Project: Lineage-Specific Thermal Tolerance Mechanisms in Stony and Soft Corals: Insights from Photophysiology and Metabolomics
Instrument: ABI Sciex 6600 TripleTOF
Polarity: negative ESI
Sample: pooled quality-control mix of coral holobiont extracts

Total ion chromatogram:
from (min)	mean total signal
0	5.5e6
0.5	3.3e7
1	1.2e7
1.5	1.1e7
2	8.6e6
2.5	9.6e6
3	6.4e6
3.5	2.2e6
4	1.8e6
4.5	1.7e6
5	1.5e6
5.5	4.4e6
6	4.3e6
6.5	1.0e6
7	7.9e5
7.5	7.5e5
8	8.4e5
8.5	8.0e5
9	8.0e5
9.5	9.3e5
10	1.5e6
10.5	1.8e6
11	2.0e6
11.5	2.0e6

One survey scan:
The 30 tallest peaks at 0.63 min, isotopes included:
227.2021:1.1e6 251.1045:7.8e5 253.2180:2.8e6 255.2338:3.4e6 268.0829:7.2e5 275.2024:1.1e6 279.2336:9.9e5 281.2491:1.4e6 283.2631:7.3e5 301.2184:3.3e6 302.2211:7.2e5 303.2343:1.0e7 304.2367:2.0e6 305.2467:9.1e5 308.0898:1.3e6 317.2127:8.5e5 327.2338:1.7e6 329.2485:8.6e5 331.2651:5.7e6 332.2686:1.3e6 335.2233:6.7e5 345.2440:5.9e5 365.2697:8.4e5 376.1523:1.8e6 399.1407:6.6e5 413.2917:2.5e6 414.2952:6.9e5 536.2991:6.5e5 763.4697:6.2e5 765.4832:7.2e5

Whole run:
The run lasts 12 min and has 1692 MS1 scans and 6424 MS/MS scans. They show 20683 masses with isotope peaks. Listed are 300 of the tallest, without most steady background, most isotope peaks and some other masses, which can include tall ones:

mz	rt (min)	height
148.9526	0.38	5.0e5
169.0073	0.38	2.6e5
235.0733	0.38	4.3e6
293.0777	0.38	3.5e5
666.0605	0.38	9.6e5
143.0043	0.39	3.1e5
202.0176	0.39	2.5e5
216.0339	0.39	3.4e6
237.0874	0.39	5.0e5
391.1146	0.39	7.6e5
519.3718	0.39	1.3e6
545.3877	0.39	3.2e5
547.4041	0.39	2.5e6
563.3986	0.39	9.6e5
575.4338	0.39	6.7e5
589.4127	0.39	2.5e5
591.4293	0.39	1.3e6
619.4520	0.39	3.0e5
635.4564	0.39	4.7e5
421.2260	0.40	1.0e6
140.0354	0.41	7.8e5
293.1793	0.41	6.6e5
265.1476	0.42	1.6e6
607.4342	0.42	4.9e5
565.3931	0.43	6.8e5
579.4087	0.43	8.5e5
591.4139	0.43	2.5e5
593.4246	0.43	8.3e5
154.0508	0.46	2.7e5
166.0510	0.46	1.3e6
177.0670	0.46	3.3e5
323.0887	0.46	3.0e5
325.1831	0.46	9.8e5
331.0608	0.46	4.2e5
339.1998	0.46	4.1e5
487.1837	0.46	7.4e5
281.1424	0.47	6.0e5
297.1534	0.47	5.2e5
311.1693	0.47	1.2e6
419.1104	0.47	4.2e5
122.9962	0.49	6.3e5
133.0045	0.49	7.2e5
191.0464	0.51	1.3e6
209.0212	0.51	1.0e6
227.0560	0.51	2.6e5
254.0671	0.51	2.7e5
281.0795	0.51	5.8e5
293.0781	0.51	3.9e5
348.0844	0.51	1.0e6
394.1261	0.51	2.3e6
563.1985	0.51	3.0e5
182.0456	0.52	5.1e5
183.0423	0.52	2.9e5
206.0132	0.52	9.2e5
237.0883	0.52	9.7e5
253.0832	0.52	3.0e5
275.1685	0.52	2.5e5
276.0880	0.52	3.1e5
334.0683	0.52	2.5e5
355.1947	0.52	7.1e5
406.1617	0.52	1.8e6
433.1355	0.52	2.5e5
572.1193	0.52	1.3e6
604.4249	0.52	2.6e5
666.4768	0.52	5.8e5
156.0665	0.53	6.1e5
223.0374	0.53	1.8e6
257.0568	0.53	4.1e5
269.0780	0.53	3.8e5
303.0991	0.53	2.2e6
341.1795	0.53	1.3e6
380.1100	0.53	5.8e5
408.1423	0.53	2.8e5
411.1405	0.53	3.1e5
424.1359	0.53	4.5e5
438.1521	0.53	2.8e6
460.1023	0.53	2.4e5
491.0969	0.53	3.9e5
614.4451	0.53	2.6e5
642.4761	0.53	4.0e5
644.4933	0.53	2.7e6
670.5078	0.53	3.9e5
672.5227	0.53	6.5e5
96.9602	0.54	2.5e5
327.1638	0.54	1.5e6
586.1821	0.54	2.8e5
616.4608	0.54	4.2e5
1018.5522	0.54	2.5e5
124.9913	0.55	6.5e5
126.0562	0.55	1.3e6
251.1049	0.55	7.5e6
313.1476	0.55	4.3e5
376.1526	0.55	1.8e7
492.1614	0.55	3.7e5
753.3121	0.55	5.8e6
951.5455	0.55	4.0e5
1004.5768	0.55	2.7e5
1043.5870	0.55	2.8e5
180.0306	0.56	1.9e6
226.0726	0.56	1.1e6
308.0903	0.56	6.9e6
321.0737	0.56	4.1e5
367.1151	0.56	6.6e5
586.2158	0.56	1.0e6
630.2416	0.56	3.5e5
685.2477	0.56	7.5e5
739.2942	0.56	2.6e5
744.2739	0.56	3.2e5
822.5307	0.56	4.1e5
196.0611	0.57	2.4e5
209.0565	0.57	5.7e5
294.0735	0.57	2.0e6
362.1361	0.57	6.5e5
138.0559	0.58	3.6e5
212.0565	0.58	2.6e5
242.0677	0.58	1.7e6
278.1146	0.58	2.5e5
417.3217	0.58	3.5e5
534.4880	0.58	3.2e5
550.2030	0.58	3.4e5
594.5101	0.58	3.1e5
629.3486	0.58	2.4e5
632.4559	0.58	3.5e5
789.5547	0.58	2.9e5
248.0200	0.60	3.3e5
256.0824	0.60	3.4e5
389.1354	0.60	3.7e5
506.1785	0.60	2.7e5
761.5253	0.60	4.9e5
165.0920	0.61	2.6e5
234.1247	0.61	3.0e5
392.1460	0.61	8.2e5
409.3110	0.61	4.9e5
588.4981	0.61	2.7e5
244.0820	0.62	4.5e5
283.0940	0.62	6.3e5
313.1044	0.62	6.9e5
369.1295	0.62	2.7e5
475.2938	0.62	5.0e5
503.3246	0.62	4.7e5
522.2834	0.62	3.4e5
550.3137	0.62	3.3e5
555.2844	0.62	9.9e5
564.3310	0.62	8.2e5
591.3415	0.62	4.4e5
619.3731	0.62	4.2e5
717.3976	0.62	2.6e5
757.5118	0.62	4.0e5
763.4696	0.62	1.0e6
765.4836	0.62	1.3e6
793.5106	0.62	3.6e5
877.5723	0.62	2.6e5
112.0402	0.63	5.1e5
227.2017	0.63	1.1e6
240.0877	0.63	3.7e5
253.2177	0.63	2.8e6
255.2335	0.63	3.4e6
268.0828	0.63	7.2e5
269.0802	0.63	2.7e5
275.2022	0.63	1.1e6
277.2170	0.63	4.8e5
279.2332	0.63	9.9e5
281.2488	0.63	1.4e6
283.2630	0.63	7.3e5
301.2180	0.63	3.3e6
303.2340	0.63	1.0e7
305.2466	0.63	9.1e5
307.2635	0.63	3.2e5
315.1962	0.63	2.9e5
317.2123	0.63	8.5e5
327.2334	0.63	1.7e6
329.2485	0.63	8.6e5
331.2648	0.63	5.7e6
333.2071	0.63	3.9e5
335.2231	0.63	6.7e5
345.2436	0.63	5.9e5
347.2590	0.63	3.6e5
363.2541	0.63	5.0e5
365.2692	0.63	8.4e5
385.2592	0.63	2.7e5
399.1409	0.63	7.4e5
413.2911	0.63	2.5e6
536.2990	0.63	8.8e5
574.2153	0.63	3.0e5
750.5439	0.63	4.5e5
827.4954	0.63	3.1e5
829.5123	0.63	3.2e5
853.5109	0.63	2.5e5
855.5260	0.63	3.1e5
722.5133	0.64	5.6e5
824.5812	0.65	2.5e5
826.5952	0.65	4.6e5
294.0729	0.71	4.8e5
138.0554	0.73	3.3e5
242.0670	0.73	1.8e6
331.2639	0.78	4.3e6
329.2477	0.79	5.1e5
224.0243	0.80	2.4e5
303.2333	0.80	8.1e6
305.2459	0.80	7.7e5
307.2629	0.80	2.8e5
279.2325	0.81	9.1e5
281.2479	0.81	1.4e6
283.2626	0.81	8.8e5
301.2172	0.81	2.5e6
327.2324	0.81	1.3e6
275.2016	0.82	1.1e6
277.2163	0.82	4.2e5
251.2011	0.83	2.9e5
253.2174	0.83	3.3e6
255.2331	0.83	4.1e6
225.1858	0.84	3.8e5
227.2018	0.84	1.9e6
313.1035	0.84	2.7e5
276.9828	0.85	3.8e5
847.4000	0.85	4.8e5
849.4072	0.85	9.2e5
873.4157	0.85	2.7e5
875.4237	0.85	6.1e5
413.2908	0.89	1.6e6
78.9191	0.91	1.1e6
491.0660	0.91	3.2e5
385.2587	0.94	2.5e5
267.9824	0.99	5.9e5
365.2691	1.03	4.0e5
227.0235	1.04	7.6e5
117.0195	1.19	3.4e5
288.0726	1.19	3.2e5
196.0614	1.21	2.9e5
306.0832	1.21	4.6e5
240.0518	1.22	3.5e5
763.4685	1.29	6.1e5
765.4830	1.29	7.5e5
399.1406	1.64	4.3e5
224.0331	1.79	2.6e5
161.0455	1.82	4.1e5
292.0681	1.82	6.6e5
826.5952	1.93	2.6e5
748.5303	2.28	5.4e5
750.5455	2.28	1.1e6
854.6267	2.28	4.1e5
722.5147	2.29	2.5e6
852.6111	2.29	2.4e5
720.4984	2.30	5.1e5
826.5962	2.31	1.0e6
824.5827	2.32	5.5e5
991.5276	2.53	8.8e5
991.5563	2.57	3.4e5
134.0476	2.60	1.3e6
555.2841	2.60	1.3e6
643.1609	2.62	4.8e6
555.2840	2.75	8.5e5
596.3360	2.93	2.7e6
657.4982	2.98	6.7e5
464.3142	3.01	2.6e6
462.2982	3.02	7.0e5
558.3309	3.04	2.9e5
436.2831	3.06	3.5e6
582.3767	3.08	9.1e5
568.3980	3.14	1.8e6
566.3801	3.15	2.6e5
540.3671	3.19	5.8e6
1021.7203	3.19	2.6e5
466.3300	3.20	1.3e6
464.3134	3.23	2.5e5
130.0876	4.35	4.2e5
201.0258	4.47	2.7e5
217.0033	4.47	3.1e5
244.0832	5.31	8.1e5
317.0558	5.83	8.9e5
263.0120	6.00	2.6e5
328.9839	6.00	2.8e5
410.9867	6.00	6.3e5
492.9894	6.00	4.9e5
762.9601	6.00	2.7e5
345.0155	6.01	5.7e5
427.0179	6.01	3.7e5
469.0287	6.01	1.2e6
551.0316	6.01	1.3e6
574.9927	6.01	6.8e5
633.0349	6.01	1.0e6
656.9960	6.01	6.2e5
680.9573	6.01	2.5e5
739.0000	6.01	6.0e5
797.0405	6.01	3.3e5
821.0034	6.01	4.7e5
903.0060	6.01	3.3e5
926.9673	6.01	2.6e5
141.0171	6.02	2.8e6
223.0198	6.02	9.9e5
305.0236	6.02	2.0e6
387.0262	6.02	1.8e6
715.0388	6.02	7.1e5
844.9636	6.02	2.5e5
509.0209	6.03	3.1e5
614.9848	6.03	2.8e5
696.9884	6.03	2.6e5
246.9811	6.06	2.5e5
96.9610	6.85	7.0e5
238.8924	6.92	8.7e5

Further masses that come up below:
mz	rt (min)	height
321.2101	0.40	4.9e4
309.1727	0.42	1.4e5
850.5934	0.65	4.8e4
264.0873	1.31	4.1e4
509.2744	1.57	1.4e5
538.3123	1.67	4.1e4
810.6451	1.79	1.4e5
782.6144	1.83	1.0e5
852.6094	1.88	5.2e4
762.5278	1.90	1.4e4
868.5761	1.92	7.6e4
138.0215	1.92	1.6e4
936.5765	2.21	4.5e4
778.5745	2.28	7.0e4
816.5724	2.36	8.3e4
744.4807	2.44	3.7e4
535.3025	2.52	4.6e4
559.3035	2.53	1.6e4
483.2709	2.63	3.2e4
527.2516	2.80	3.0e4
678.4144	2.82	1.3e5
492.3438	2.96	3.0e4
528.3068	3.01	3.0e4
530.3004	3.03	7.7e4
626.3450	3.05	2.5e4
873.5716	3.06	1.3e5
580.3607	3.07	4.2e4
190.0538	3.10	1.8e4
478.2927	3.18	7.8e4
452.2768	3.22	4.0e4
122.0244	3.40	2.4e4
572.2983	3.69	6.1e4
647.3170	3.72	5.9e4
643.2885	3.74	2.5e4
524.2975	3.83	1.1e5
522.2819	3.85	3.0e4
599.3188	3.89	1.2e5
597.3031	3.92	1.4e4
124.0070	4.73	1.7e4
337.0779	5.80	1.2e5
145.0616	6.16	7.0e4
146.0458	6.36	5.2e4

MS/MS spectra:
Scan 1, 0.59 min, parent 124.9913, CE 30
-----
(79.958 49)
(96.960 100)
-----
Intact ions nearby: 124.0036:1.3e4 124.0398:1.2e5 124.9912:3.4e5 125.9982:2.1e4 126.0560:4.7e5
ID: [M-H]- of C2H6O4S, probably Ethyl sulfate, CCOS(=O)(=O)O. Class: Organic sulfuric acids and derivatives.
Fragment ions: m/z 96.960 HO4S- hydrogen sulfate
Structure candidates for C2H6O4S [M-H]-, most likely first: Ethyl sulfate, CCOS(=O)(=O)O, p=0.80; none of these, p=0.20

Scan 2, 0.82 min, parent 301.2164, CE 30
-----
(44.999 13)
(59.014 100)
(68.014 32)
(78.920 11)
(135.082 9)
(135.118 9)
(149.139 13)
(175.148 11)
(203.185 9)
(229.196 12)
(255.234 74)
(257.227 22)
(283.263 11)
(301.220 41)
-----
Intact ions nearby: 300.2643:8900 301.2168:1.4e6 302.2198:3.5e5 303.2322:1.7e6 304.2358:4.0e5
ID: Tentatively the lipid FA 20:5 (C20H30O2, [M-H]-).
Fragment ions: m/z 44.999 CHO2-; m/z 59.014 C2H3O2-; m/z 135.082 C9H11O-; m/z 135.118 C10H15-; m/z 175.148 C13H19-; m/z 229.196 C17H25-; m/z 257.227 C19H29-

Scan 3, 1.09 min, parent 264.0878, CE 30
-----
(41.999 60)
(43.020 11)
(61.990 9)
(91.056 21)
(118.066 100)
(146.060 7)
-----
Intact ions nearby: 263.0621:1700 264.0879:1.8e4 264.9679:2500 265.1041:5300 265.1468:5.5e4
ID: [M-H]- of C13H15NO5; best candidate, uncertain: 2-[(2-ethoxy-2-oxoacetyl)amino]-3-phenylpropanoic acid, CCOC(=O)C(=O)NC(Cc1ccccc1)C(=O)O. Class: Carboxylic acids and derivatives.
Fragment ions: m/z 41.999 CNO-; m/z 43.020 C2H3O-; m/z 91.056 C7H7-; m/z 118.066 C8H8N-; m/z 146.060 C9H8NO-
Structure candidates for C13H15NO5 [M-H]-, most likely first: 2-[(2-ethoxy-2-oxoacetyl)amino]-3-phenylpropanoic acid, CCOC(=O)C(=O)NC(Cc1ccccc1)C(=O)O, p=0.61; CCOC(=O)C(Cc1ccccc1)NC(=O)C(=O)O (in silico), p=0.03; none of these, p=0.36

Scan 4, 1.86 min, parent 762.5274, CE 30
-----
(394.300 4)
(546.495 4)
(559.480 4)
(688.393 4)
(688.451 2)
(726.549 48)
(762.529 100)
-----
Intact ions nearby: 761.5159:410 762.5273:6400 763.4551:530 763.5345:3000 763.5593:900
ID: Probably HexCer 35:2;O3, C41H77NO9, as [M+Cl]-. This ion alone may not settle the call.
Fragment ions: m/z 688.451 C37H67ClNO8-; m/z 726.549 C41H76NO9-; m/z 762.529 C41H77ClNO9- (precursor)

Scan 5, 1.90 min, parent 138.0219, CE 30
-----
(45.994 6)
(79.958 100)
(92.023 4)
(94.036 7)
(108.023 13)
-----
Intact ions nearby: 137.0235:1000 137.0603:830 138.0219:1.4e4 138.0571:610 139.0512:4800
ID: [M-H]- of C3H9NO3S; best candidate, uncertain: Homotaurine, NCCCS(=O)(=O)O.
Structure candidates for C3H9NO3S [M-H]-, most likely first: Homotaurine, NCCCS(=O)(=O)O, p=0.52; N-Methyltaurine, CNCCS(=O)(=O)O, p=0.09; none of these, p=0.39

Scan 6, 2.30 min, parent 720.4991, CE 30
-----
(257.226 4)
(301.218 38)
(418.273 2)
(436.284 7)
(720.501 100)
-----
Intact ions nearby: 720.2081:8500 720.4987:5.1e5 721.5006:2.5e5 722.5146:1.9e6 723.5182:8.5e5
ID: Tentatively the lipid PE O-36:6 (C41H72NO7P, [M-H]-).
Fragment ions: m/z 257.226 C19H29-; m/z 301.218 C20H29O2-; m/z 418.273 C21H41NO5P-; m/z 436.284 C21H43NO6P-; m/z 720.501 C41H71NO7P- (precursor)

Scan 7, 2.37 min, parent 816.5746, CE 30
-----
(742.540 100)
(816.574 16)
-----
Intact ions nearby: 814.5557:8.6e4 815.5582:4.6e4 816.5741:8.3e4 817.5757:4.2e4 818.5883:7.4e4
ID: [M+CH3COO]- of PC 34:2, C42H80NO8P.

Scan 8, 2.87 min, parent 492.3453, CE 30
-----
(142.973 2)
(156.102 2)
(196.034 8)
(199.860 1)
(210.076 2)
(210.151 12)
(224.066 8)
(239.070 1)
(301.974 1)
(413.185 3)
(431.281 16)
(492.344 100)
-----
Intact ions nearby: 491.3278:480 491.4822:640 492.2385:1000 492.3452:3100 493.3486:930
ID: Tentatively the lipid LPE O-20:1 (C25H52NO6P, [M-H]-). A better scan would help confirm this.
Fragment ions: m/z 156.102 C8H14NO2-; m/z 210.151 C12H20NO2-; m/z 492.344 C25H51NO6P- (precursor)

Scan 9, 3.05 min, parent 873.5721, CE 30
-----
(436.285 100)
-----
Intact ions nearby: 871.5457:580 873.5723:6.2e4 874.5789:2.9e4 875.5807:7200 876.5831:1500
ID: Probably LPE O-16:1, C21H44NO6P, as [2M-H]-. This ion alone may not settle the call.

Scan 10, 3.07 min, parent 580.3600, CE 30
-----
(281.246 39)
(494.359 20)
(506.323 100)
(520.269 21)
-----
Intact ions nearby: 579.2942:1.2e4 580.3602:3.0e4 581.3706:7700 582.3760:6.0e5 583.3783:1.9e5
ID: Tentatively the lipid LPC 18:1 (C26H52NO7P, [M+CH3COO]-). A better scan would help confirm this.
Fragment ions: m/z 281.246 C18H33O2-; m/z 494.359 C25H53NO6P-; m/z 506.323 C25H49NO7P-

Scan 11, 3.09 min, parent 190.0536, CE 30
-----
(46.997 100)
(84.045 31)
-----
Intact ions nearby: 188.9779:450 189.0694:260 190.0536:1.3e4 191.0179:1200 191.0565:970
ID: [M-H]- of C7H13NO3S; best candidate, uncertain: N-acetyl-dl-methionine, CSCCC(NC(C)=O)C(=O)O.
Fragment ions: m/z 46.997 CH3S-; m/z 84.045 C4H6NO-
Structure candidates for C7H13NO3S [M-H]-, most likely first: N-acetyl-dl-methionine, CSCCC(NC(C)=O)C(=O)O, p=0.69; none of these, p=0.31

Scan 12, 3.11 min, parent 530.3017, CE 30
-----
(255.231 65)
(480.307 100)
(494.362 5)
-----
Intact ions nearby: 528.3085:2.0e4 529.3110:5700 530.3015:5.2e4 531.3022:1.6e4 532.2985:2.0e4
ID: Probably LPC 16:0, C24H50NO7P, as [M+Cl]-.
Fragment ions: m/z 255.231 C16H31O2-

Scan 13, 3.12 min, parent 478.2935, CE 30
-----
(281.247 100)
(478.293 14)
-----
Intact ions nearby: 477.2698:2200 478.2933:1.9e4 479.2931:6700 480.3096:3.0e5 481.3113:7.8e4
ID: Lipid: LPE 18:1 (C23H46NO7P, [M-H]-).
Fragment ions: m/z 281.247 C18H33O2-; m/z 478.293 C23H45NO7P- (precursor)

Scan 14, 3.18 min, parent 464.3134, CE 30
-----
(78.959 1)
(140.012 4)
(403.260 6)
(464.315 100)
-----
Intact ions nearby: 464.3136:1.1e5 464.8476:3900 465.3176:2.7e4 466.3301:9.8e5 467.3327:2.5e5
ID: Probably LPE O-18:1, C23H48NO6P, as [M-H]-.
Fragment ions: m/z 78.959 O3P-; m/z 140.012 C2H7NO4P-; m/z 403.260 C21H40O5P-; m/z 464.315 C23H47NO6P- (precursor)

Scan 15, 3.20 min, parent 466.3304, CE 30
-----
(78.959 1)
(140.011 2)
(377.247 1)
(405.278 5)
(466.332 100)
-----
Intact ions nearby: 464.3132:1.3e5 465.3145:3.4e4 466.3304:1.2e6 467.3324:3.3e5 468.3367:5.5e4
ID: Tentatively the lipid LPE O-18:0 (C23H50NO6P, [M-H]-).
Fragment ions: m/z 78.959 O3P-; m/z 140.011 C2H7NO4P-; m/z 377.247 C19H38O5P-; m/z 405.278 C21H42O5P-; m/z 466.332 C23H49NO6P- (precursor)

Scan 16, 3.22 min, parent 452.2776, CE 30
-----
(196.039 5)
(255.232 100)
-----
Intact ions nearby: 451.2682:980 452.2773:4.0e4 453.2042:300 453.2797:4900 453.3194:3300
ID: LPE 16:0, C21H44NO7P, [M-H]-; lysophosphatidylethanolamine by its class-specific fragments.
Fragment ions: m/z 255.232 C16H31O2-

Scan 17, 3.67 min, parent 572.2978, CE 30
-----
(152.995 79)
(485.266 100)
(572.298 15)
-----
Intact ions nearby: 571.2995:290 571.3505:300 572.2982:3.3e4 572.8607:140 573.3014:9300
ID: Tentatively the lipid LPS 22:4 (C28H48NO9P, [M-H]-).
Fragment ions: m/z 152.995 C3H6O5P-; m/z 485.266 C25H42O7P-; m/z 572.298 C28H47NO9P- (precursor)

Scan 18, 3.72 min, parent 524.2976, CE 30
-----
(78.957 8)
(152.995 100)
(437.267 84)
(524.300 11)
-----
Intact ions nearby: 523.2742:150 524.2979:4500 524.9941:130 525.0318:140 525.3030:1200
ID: Probably LPS 18:0, C24H48NO9P, as [M-H]-.
Fragment ions: m/z 78.957 O3P-; m/z 152.995 C3H6O5P-; m/z 437.267 C21H42O7P-; m/z 524.300 C24H47NO9P- (precursor)

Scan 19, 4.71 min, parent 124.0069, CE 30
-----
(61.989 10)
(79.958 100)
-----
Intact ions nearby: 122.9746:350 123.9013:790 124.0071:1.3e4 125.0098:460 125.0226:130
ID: C2H7NO3S, seen as [M-H]-; assigned to Taurine, NCCS(=O)(=O)O.
Structure candidates for C2H7NO3S [M-H]-, most likely first: Taurine, NCCS(=O)(=O)O, p=0.93; dimethylsulfamic acid, CN(C)S(=O)(=O)O, p=0.04; none of these, p=0.03

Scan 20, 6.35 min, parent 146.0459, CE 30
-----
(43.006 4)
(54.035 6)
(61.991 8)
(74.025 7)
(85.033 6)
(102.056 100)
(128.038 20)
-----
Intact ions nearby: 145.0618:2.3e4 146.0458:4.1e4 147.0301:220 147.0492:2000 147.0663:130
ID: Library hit: glutamic acid; C5H9NO4; [M-H]-; C(=O)(O)CCC(N)C(=O)O. Class: Carboxylic acids and derivatives.
Fragment ions: m/z 74.025 C2H4NO2- glycinate; m/z 102.056 C4H8NO2-

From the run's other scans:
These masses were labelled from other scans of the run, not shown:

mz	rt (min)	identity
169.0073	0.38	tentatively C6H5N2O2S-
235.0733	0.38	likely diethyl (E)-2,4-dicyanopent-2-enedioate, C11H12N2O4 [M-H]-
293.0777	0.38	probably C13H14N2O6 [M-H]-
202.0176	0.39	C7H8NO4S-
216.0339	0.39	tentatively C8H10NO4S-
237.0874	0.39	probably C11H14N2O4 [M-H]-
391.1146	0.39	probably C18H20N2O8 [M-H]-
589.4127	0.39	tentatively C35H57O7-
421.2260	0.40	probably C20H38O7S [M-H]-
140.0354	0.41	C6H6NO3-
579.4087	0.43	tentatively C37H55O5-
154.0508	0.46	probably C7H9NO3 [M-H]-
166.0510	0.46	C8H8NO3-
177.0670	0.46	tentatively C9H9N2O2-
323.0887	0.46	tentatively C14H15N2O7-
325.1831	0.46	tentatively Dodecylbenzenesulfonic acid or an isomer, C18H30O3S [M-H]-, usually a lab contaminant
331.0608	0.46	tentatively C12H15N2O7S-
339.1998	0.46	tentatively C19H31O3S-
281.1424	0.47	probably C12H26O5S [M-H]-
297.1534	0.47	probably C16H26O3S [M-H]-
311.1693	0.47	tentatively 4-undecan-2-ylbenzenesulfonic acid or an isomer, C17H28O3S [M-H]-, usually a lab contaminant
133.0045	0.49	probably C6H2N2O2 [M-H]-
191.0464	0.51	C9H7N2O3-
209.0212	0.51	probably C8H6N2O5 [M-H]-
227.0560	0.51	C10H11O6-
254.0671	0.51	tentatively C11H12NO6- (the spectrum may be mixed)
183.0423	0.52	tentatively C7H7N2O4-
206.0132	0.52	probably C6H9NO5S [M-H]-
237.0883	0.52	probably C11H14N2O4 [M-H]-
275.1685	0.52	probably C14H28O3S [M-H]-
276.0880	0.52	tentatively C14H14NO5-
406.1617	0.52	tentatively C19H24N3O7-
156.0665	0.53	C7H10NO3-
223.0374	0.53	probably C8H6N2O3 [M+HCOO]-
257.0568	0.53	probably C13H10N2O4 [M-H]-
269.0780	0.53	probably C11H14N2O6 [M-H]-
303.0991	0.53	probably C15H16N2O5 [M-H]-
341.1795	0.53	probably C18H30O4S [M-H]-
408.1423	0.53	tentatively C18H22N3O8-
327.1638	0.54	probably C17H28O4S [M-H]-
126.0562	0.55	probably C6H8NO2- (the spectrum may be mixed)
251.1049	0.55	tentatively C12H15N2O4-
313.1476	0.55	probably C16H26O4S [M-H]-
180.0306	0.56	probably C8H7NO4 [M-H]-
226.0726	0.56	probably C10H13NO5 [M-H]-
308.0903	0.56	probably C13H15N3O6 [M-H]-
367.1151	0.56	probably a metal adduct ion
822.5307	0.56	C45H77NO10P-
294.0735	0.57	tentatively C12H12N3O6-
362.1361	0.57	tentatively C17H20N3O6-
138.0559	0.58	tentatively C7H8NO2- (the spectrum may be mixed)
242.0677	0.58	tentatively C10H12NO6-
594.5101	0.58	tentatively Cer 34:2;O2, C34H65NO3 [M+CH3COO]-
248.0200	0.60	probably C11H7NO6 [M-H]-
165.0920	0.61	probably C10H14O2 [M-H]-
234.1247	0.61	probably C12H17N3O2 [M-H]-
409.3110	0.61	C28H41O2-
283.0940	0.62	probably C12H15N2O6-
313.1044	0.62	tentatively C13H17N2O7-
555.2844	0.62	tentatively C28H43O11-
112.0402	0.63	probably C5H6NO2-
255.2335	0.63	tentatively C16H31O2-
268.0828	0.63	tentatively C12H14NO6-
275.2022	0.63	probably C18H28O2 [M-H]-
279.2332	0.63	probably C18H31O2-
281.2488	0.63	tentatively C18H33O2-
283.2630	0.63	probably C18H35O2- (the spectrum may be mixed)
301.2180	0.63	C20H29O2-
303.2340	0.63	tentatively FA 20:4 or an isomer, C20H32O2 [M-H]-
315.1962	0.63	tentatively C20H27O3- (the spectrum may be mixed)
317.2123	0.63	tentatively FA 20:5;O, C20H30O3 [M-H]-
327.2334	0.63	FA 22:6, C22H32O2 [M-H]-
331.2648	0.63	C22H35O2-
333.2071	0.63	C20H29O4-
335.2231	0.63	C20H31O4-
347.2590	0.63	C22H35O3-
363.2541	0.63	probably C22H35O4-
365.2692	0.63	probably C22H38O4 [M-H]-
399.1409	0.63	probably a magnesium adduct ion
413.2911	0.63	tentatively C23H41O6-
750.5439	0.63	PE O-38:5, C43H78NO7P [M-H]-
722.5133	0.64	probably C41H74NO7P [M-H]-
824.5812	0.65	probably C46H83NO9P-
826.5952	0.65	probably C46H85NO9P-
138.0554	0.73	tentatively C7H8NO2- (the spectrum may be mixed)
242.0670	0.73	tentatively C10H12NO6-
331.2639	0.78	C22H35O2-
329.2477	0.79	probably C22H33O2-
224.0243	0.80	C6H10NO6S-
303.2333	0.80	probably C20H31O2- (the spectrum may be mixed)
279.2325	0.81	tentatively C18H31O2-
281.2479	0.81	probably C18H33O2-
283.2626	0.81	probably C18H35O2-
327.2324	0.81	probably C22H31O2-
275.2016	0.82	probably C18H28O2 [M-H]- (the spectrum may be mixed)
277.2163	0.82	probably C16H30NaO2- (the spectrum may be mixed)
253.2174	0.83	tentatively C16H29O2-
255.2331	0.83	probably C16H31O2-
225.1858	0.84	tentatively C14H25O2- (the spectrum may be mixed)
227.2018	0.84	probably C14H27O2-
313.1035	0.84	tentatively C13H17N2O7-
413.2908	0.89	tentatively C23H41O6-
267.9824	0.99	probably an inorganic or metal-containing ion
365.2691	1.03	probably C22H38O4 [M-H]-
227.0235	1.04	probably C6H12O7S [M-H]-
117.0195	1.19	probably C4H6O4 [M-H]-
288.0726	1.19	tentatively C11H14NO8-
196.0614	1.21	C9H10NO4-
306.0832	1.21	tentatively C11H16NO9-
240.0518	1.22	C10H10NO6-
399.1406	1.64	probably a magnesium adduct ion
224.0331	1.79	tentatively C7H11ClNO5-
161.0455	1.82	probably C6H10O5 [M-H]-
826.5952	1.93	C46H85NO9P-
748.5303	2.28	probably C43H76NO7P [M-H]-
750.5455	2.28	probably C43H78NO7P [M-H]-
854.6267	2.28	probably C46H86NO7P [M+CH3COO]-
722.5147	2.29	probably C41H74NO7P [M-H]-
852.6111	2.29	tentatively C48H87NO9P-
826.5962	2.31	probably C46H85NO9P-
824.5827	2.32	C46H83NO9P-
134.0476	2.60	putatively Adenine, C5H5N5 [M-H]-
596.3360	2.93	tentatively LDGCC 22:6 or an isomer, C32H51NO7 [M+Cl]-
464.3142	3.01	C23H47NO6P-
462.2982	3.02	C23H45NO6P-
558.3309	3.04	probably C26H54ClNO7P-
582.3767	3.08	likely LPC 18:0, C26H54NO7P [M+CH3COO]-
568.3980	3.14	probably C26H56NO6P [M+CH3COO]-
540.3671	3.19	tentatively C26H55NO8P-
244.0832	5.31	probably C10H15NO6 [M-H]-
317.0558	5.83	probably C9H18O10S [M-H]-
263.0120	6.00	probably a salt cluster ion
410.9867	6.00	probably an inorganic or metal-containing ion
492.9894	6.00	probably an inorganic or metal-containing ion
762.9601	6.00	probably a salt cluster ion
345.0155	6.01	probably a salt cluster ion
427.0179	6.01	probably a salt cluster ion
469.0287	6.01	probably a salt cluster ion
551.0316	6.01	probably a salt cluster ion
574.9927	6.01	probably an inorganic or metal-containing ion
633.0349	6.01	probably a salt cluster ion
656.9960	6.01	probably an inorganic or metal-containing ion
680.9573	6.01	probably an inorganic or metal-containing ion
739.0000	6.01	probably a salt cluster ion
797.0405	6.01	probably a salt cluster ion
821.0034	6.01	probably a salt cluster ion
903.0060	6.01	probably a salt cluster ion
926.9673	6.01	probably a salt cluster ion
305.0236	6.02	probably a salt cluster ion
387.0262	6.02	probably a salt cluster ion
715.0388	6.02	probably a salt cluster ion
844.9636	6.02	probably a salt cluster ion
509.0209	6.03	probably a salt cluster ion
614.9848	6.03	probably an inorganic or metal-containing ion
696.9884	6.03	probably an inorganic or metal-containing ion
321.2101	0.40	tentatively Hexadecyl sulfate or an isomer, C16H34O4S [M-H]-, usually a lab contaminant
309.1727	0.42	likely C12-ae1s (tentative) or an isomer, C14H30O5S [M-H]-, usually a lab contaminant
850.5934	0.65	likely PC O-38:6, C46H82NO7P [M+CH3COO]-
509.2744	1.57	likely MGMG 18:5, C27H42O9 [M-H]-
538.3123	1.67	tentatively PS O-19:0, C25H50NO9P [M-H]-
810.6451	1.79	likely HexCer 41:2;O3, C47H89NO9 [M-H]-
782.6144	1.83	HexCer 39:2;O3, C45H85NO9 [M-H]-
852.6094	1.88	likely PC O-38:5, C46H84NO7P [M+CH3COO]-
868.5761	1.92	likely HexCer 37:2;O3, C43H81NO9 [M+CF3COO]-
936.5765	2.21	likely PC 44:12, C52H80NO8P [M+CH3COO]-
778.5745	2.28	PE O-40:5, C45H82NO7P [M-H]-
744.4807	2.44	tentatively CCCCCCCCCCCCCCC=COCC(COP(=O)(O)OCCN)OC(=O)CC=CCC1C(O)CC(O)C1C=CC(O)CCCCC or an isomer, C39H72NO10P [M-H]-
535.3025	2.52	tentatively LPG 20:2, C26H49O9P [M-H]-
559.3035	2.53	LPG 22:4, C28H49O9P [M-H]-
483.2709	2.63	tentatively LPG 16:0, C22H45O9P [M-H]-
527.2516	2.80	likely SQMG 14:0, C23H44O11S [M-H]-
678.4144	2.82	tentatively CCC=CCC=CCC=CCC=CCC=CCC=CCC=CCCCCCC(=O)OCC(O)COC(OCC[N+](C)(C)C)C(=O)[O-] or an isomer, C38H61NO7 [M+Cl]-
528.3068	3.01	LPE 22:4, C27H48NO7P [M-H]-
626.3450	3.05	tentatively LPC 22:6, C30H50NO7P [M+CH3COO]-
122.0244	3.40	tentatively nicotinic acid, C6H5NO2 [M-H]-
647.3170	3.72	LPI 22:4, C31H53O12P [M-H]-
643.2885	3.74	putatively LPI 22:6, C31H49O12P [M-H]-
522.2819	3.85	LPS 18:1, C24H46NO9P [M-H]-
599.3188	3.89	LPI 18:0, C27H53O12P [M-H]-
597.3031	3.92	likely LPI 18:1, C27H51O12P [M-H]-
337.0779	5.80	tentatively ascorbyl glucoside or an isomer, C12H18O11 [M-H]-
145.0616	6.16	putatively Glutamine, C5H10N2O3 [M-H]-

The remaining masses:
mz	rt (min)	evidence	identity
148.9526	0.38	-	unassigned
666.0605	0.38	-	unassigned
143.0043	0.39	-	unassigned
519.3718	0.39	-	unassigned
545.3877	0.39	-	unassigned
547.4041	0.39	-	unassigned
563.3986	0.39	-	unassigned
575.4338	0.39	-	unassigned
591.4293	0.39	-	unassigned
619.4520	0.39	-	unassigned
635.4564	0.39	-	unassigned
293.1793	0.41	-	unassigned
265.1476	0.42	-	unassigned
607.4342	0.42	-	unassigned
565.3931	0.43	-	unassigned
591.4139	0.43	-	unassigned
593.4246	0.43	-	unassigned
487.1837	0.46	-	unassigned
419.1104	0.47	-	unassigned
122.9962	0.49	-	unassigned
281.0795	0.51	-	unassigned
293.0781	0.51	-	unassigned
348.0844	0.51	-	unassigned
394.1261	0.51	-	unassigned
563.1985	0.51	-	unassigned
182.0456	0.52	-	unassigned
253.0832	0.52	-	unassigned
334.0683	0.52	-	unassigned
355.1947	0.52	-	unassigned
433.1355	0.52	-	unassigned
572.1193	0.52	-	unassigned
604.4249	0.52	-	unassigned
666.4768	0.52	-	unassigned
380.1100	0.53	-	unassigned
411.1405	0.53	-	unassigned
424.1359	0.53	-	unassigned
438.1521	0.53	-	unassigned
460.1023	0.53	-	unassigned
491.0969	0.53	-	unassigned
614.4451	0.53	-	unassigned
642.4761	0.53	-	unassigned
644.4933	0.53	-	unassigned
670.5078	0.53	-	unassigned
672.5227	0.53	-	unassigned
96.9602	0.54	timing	probably an in-source fragment of the molecule that gives 124.9913 (likely Ethyl sulfate)
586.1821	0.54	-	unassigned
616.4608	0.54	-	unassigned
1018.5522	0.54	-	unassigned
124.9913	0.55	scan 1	likely Ethyl sulfate, C2H6O4S [M-H]-
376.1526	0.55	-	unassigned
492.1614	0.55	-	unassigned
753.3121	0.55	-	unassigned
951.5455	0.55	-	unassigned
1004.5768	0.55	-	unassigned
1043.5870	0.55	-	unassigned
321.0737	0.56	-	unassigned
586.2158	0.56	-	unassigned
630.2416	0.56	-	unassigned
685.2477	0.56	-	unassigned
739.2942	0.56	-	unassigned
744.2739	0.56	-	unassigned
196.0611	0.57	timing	probably [M-H]- of the molecule that gives 242.0677 (tentatively C9H11NO4)
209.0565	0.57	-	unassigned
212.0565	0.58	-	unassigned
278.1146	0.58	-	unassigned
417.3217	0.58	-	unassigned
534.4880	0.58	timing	probably [M-H]- of the molecule that gives 594.5101 (tentatively Cer 34:2;O2)
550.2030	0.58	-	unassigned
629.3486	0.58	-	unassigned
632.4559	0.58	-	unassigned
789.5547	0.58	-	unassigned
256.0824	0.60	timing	probably [M+CH3COO]- of the molecule that gives 242.0677 (tentatively C9H11NO4)
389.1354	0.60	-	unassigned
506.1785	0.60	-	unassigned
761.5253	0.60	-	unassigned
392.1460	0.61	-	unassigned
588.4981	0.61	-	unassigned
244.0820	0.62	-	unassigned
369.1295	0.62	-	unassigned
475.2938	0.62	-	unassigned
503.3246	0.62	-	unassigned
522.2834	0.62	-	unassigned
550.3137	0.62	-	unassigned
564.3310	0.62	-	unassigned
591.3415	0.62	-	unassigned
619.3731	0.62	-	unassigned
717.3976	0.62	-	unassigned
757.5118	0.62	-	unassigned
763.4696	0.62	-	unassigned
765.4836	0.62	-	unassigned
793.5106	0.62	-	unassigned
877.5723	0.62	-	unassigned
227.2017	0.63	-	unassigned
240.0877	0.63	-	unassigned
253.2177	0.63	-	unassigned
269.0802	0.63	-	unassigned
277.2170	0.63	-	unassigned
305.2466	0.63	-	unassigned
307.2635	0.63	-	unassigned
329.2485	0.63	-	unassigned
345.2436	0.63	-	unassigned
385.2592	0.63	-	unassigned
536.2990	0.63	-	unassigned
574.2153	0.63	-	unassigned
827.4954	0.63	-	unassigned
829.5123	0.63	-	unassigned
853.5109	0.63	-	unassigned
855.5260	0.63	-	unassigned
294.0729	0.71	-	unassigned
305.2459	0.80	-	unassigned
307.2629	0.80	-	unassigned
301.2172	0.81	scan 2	tentatively FA 20:5, C20H30O2 [M-H]-
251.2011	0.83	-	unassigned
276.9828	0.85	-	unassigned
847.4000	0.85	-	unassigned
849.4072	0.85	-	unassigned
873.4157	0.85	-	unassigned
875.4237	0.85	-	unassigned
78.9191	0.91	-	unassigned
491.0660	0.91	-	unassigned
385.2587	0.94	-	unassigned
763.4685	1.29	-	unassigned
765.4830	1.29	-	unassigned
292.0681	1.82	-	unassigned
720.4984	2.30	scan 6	tentatively PE O-36:6, C41H72NO7P [M-H]-
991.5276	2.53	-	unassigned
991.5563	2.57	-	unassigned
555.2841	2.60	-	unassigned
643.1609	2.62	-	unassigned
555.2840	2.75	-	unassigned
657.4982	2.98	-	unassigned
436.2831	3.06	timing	probably [M-H]- of the molecule that gives 873.5716 (likely LPE O-16:1)
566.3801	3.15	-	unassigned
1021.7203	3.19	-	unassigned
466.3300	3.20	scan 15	tentatively LPE O-18:0, C23H50NO6P [M-H]-
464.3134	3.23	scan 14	likely LPE O-18:1, C23H48NO6P [M-H]-
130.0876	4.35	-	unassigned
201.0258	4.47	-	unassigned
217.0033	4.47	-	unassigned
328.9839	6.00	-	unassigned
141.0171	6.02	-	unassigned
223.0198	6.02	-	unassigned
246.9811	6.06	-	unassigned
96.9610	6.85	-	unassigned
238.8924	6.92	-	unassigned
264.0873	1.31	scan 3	tentatively 2-[(2-ethoxy-2-oxoacetyl)amino]-3-phenylpropanoic acid, C13H15NO5 [M-H]-
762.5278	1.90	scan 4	likely HexCer 35:2;O3, C41H77NO9 [M+Cl]-
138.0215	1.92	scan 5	tentatively Homotaurine, C3H9NO3S [M-H]-
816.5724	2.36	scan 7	PC 34:2, C42H80NO8P [M+CH3COO]-
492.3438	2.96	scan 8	tentatively LPE O-20:1, C25H52NO6P [M-H]-
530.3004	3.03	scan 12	likely LPC 16:0, C24H50NO7P [M+Cl]-
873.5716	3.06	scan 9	likely LPE O-16:1, C21H44NO6P [2M-H]-
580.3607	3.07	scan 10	tentatively LPC 18:1, C26H52NO7P [M+CH3COO]-
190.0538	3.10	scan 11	tentatively N-acetyl-dl-methionine, C7H13NO3S [M-H]-
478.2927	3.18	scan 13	LPE 18:1, C23H46NO7P [M-H]-
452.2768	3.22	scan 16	LPE 16:0, C21H44NO7P [M-H]-
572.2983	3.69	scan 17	tentatively LPS 22:4, C28H48NO9P [M-H]-
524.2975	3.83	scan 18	likely LPS 18:0, C24H48NO9P [M-H]-
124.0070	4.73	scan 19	Taurine, C2H7NO3S [M-H]-
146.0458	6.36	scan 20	putatively glutamic acid, C5H9NO4 [M-H]-

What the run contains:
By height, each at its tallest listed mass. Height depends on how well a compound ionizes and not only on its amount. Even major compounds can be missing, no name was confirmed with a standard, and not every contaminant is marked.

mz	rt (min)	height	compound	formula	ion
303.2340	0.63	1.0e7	tentatively FA 20:4 or an isomer	C20H32O2	[M-H]-
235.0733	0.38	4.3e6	likely diethyl (E)-2,4-dicyanopent-2-enedioate	C11H12N2O4	[M-H]-
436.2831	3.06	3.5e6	likely LPE O-16:1	C21H44NO6P	probably [M-H]-
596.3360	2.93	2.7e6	tentatively LDGCC 22:6 or an isomer	C32H51NO7	[M+Cl]-
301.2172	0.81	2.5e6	tentatively FA 20:5	C20H30O2	[M-H]-
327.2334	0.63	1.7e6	FA 22:6	C22H32O2	[M-H]-
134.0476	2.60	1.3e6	putatively Adenine	C5H5N5	[M-H]-
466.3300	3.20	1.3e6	tentatively LPE O-18:0	C23H50NO6P	[M-H]-
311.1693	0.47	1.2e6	tentatively 4-undecan-2-ylbenzenesulfonic acid or an isomer, usually a lab contaminant	C17H28O3S	[M-H]-
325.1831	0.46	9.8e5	tentatively Dodecylbenzenesulfonic acid or an isomer, usually a lab contaminant	C18H30O3S	[M-H]-
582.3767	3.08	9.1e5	likely LPC 18:0	C26H54NO7P	[M+CH3COO]-
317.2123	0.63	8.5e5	tentatively FA 20:5;O	C20H30O3	[M-H]-
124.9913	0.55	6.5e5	likely Ethyl sulfate	C2H6O4S	[M-H]-
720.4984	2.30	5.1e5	tentatively PE O-36:6	C41H72NO7P	[M-H]-
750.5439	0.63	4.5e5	PE O-38:5	C43H78NO7P	[M-H]-
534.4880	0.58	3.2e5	tentatively Cer 34:2;O2	C34H65NO3	probably [M-H]-
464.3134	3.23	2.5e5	likely LPE O-18:1	C23H48NO6P	[M-H]-
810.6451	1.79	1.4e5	likely HexCer 41:2;O3	C47H89NO9	[M-H]-
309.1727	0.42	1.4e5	likely C12-ae1s (tentative) or an isomer, usually a lab contaminant	C14H30O5S	[M-H]-
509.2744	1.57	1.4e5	likely MGMG 18:5	C27H42O9	[M-H]-
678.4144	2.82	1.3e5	tentatively CCC=CCC=CCC=CCC=CCC=CCC=CCC=CCCCCCC(=O)OCC(O)COC(OCC[N+](C)(C)C)C(=O)[O-] or an isomer	C38H61NO7	[M+Cl]-
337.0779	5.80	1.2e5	tentatively ascorbyl glucoside or an isomer	C12H18O11	[M-H]-
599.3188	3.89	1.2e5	LPI 18:0	C27H53O12P	[M-H]-
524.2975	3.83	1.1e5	likely LPS 18:0	C24H48NO9P	[M-H]-
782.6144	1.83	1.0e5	HexCer 39:2;O3	C45H85NO9	[M-H]-
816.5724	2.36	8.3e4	PC 34:2	C42H80NO8P	[M+CH3COO]-
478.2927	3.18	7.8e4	LPE 18:1	C23H46NO7P	[M-H]-
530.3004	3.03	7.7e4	likely LPC 16:0	C24H50NO7P	[M+Cl]-
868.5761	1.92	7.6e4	likely HexCer 37:2;O3	C43H81NO9	[M+CF3COO]-
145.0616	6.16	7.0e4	putatively Glutamine	C5H10N2O3	[M-H]-
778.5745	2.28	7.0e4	PE O-40:5	C45H82NO7P	[M-H]-
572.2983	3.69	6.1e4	tentatively LPS 22:4	C28H48NO9P	[M-H]-
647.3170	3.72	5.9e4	LPI 22:4	C31H53O12P	[M-H]-
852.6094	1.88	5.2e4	likely PC O-38:5	C46H84NO7P	[M+CH3COO]-
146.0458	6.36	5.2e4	putatively glutamic acid	C5H9NO4	[M-H]-
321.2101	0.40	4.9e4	tentatively Hexadecyl sulfate or an isomer, usually a lab contaminant	C16H34O4S	[M-H]-
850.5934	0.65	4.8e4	likely PC O-38:6	C46H82NO7P	[M+CH3COO]-
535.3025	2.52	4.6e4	tentatively LPG 20:2	C26H49O9P	[M-H]-
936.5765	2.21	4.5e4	likely PC 44:12	C52H80NO8P	[M+CH3COO]-
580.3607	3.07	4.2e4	tentatively LPC 18:1	C26H52NO7P	[M+CH3COO]-
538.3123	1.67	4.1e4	tentatively PS O-19:0	C25H50NO9P	[M-H]-
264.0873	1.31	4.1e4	tentatively 2-[(2-ethoxy-2-oxoacetyl)amino]-3-phenylpropanoic acid	C13H15NO5	[M-H]-
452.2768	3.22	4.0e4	LPE 16:0	C21H44NO7P	[M-H]-
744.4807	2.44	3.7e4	tentatively CCCCCCCCCCCCCCC=COCC(COP(=O)(O)OCCN)OC(=O)CC=CCC1C(O)CC(O)C1C=CC(O)CCCCC or an isomer	C39H72NO10P	[M-H]-
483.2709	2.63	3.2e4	tentatively LPG 16:0	C22H45O9P	[M-H]-
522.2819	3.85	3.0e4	LPS 18:1	C24H46NO9P	[M-H]-
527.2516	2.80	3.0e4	likely SQMG 14:0	C23H44O11S	[M-H]-
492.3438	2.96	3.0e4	tentatively LPE O-20:1	C25H52NO6P	[M-H]-
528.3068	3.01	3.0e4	LPE 22:4	C27H48NO7P	[M-H]-
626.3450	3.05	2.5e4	tentatively LPC 22:6	C30H50NO7P	[M+CH3COO]-
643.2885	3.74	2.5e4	putatively LPI 22:6	C31H49O12P	[M-H]-
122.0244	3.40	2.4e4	tentatively nicotinic acid	C6H5NO2	[M-H]-
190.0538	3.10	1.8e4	tentatively N-acetyl-dl-methionine	C7H13NO3S	[M-H]-
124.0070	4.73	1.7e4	Taurine	C2H7NO3S	[M-H]-
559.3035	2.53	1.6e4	LPG 22:4	C28H49O9P	[M-H]-
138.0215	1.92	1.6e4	tentatively Homotaurine	C3H9NO3S	[M-H]-
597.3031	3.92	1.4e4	likely LPI 18:1	C27H51O12P	[M-H]-
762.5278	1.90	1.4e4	likely HexCer 35:2;O3	C41H77NO9	[M+Cl]-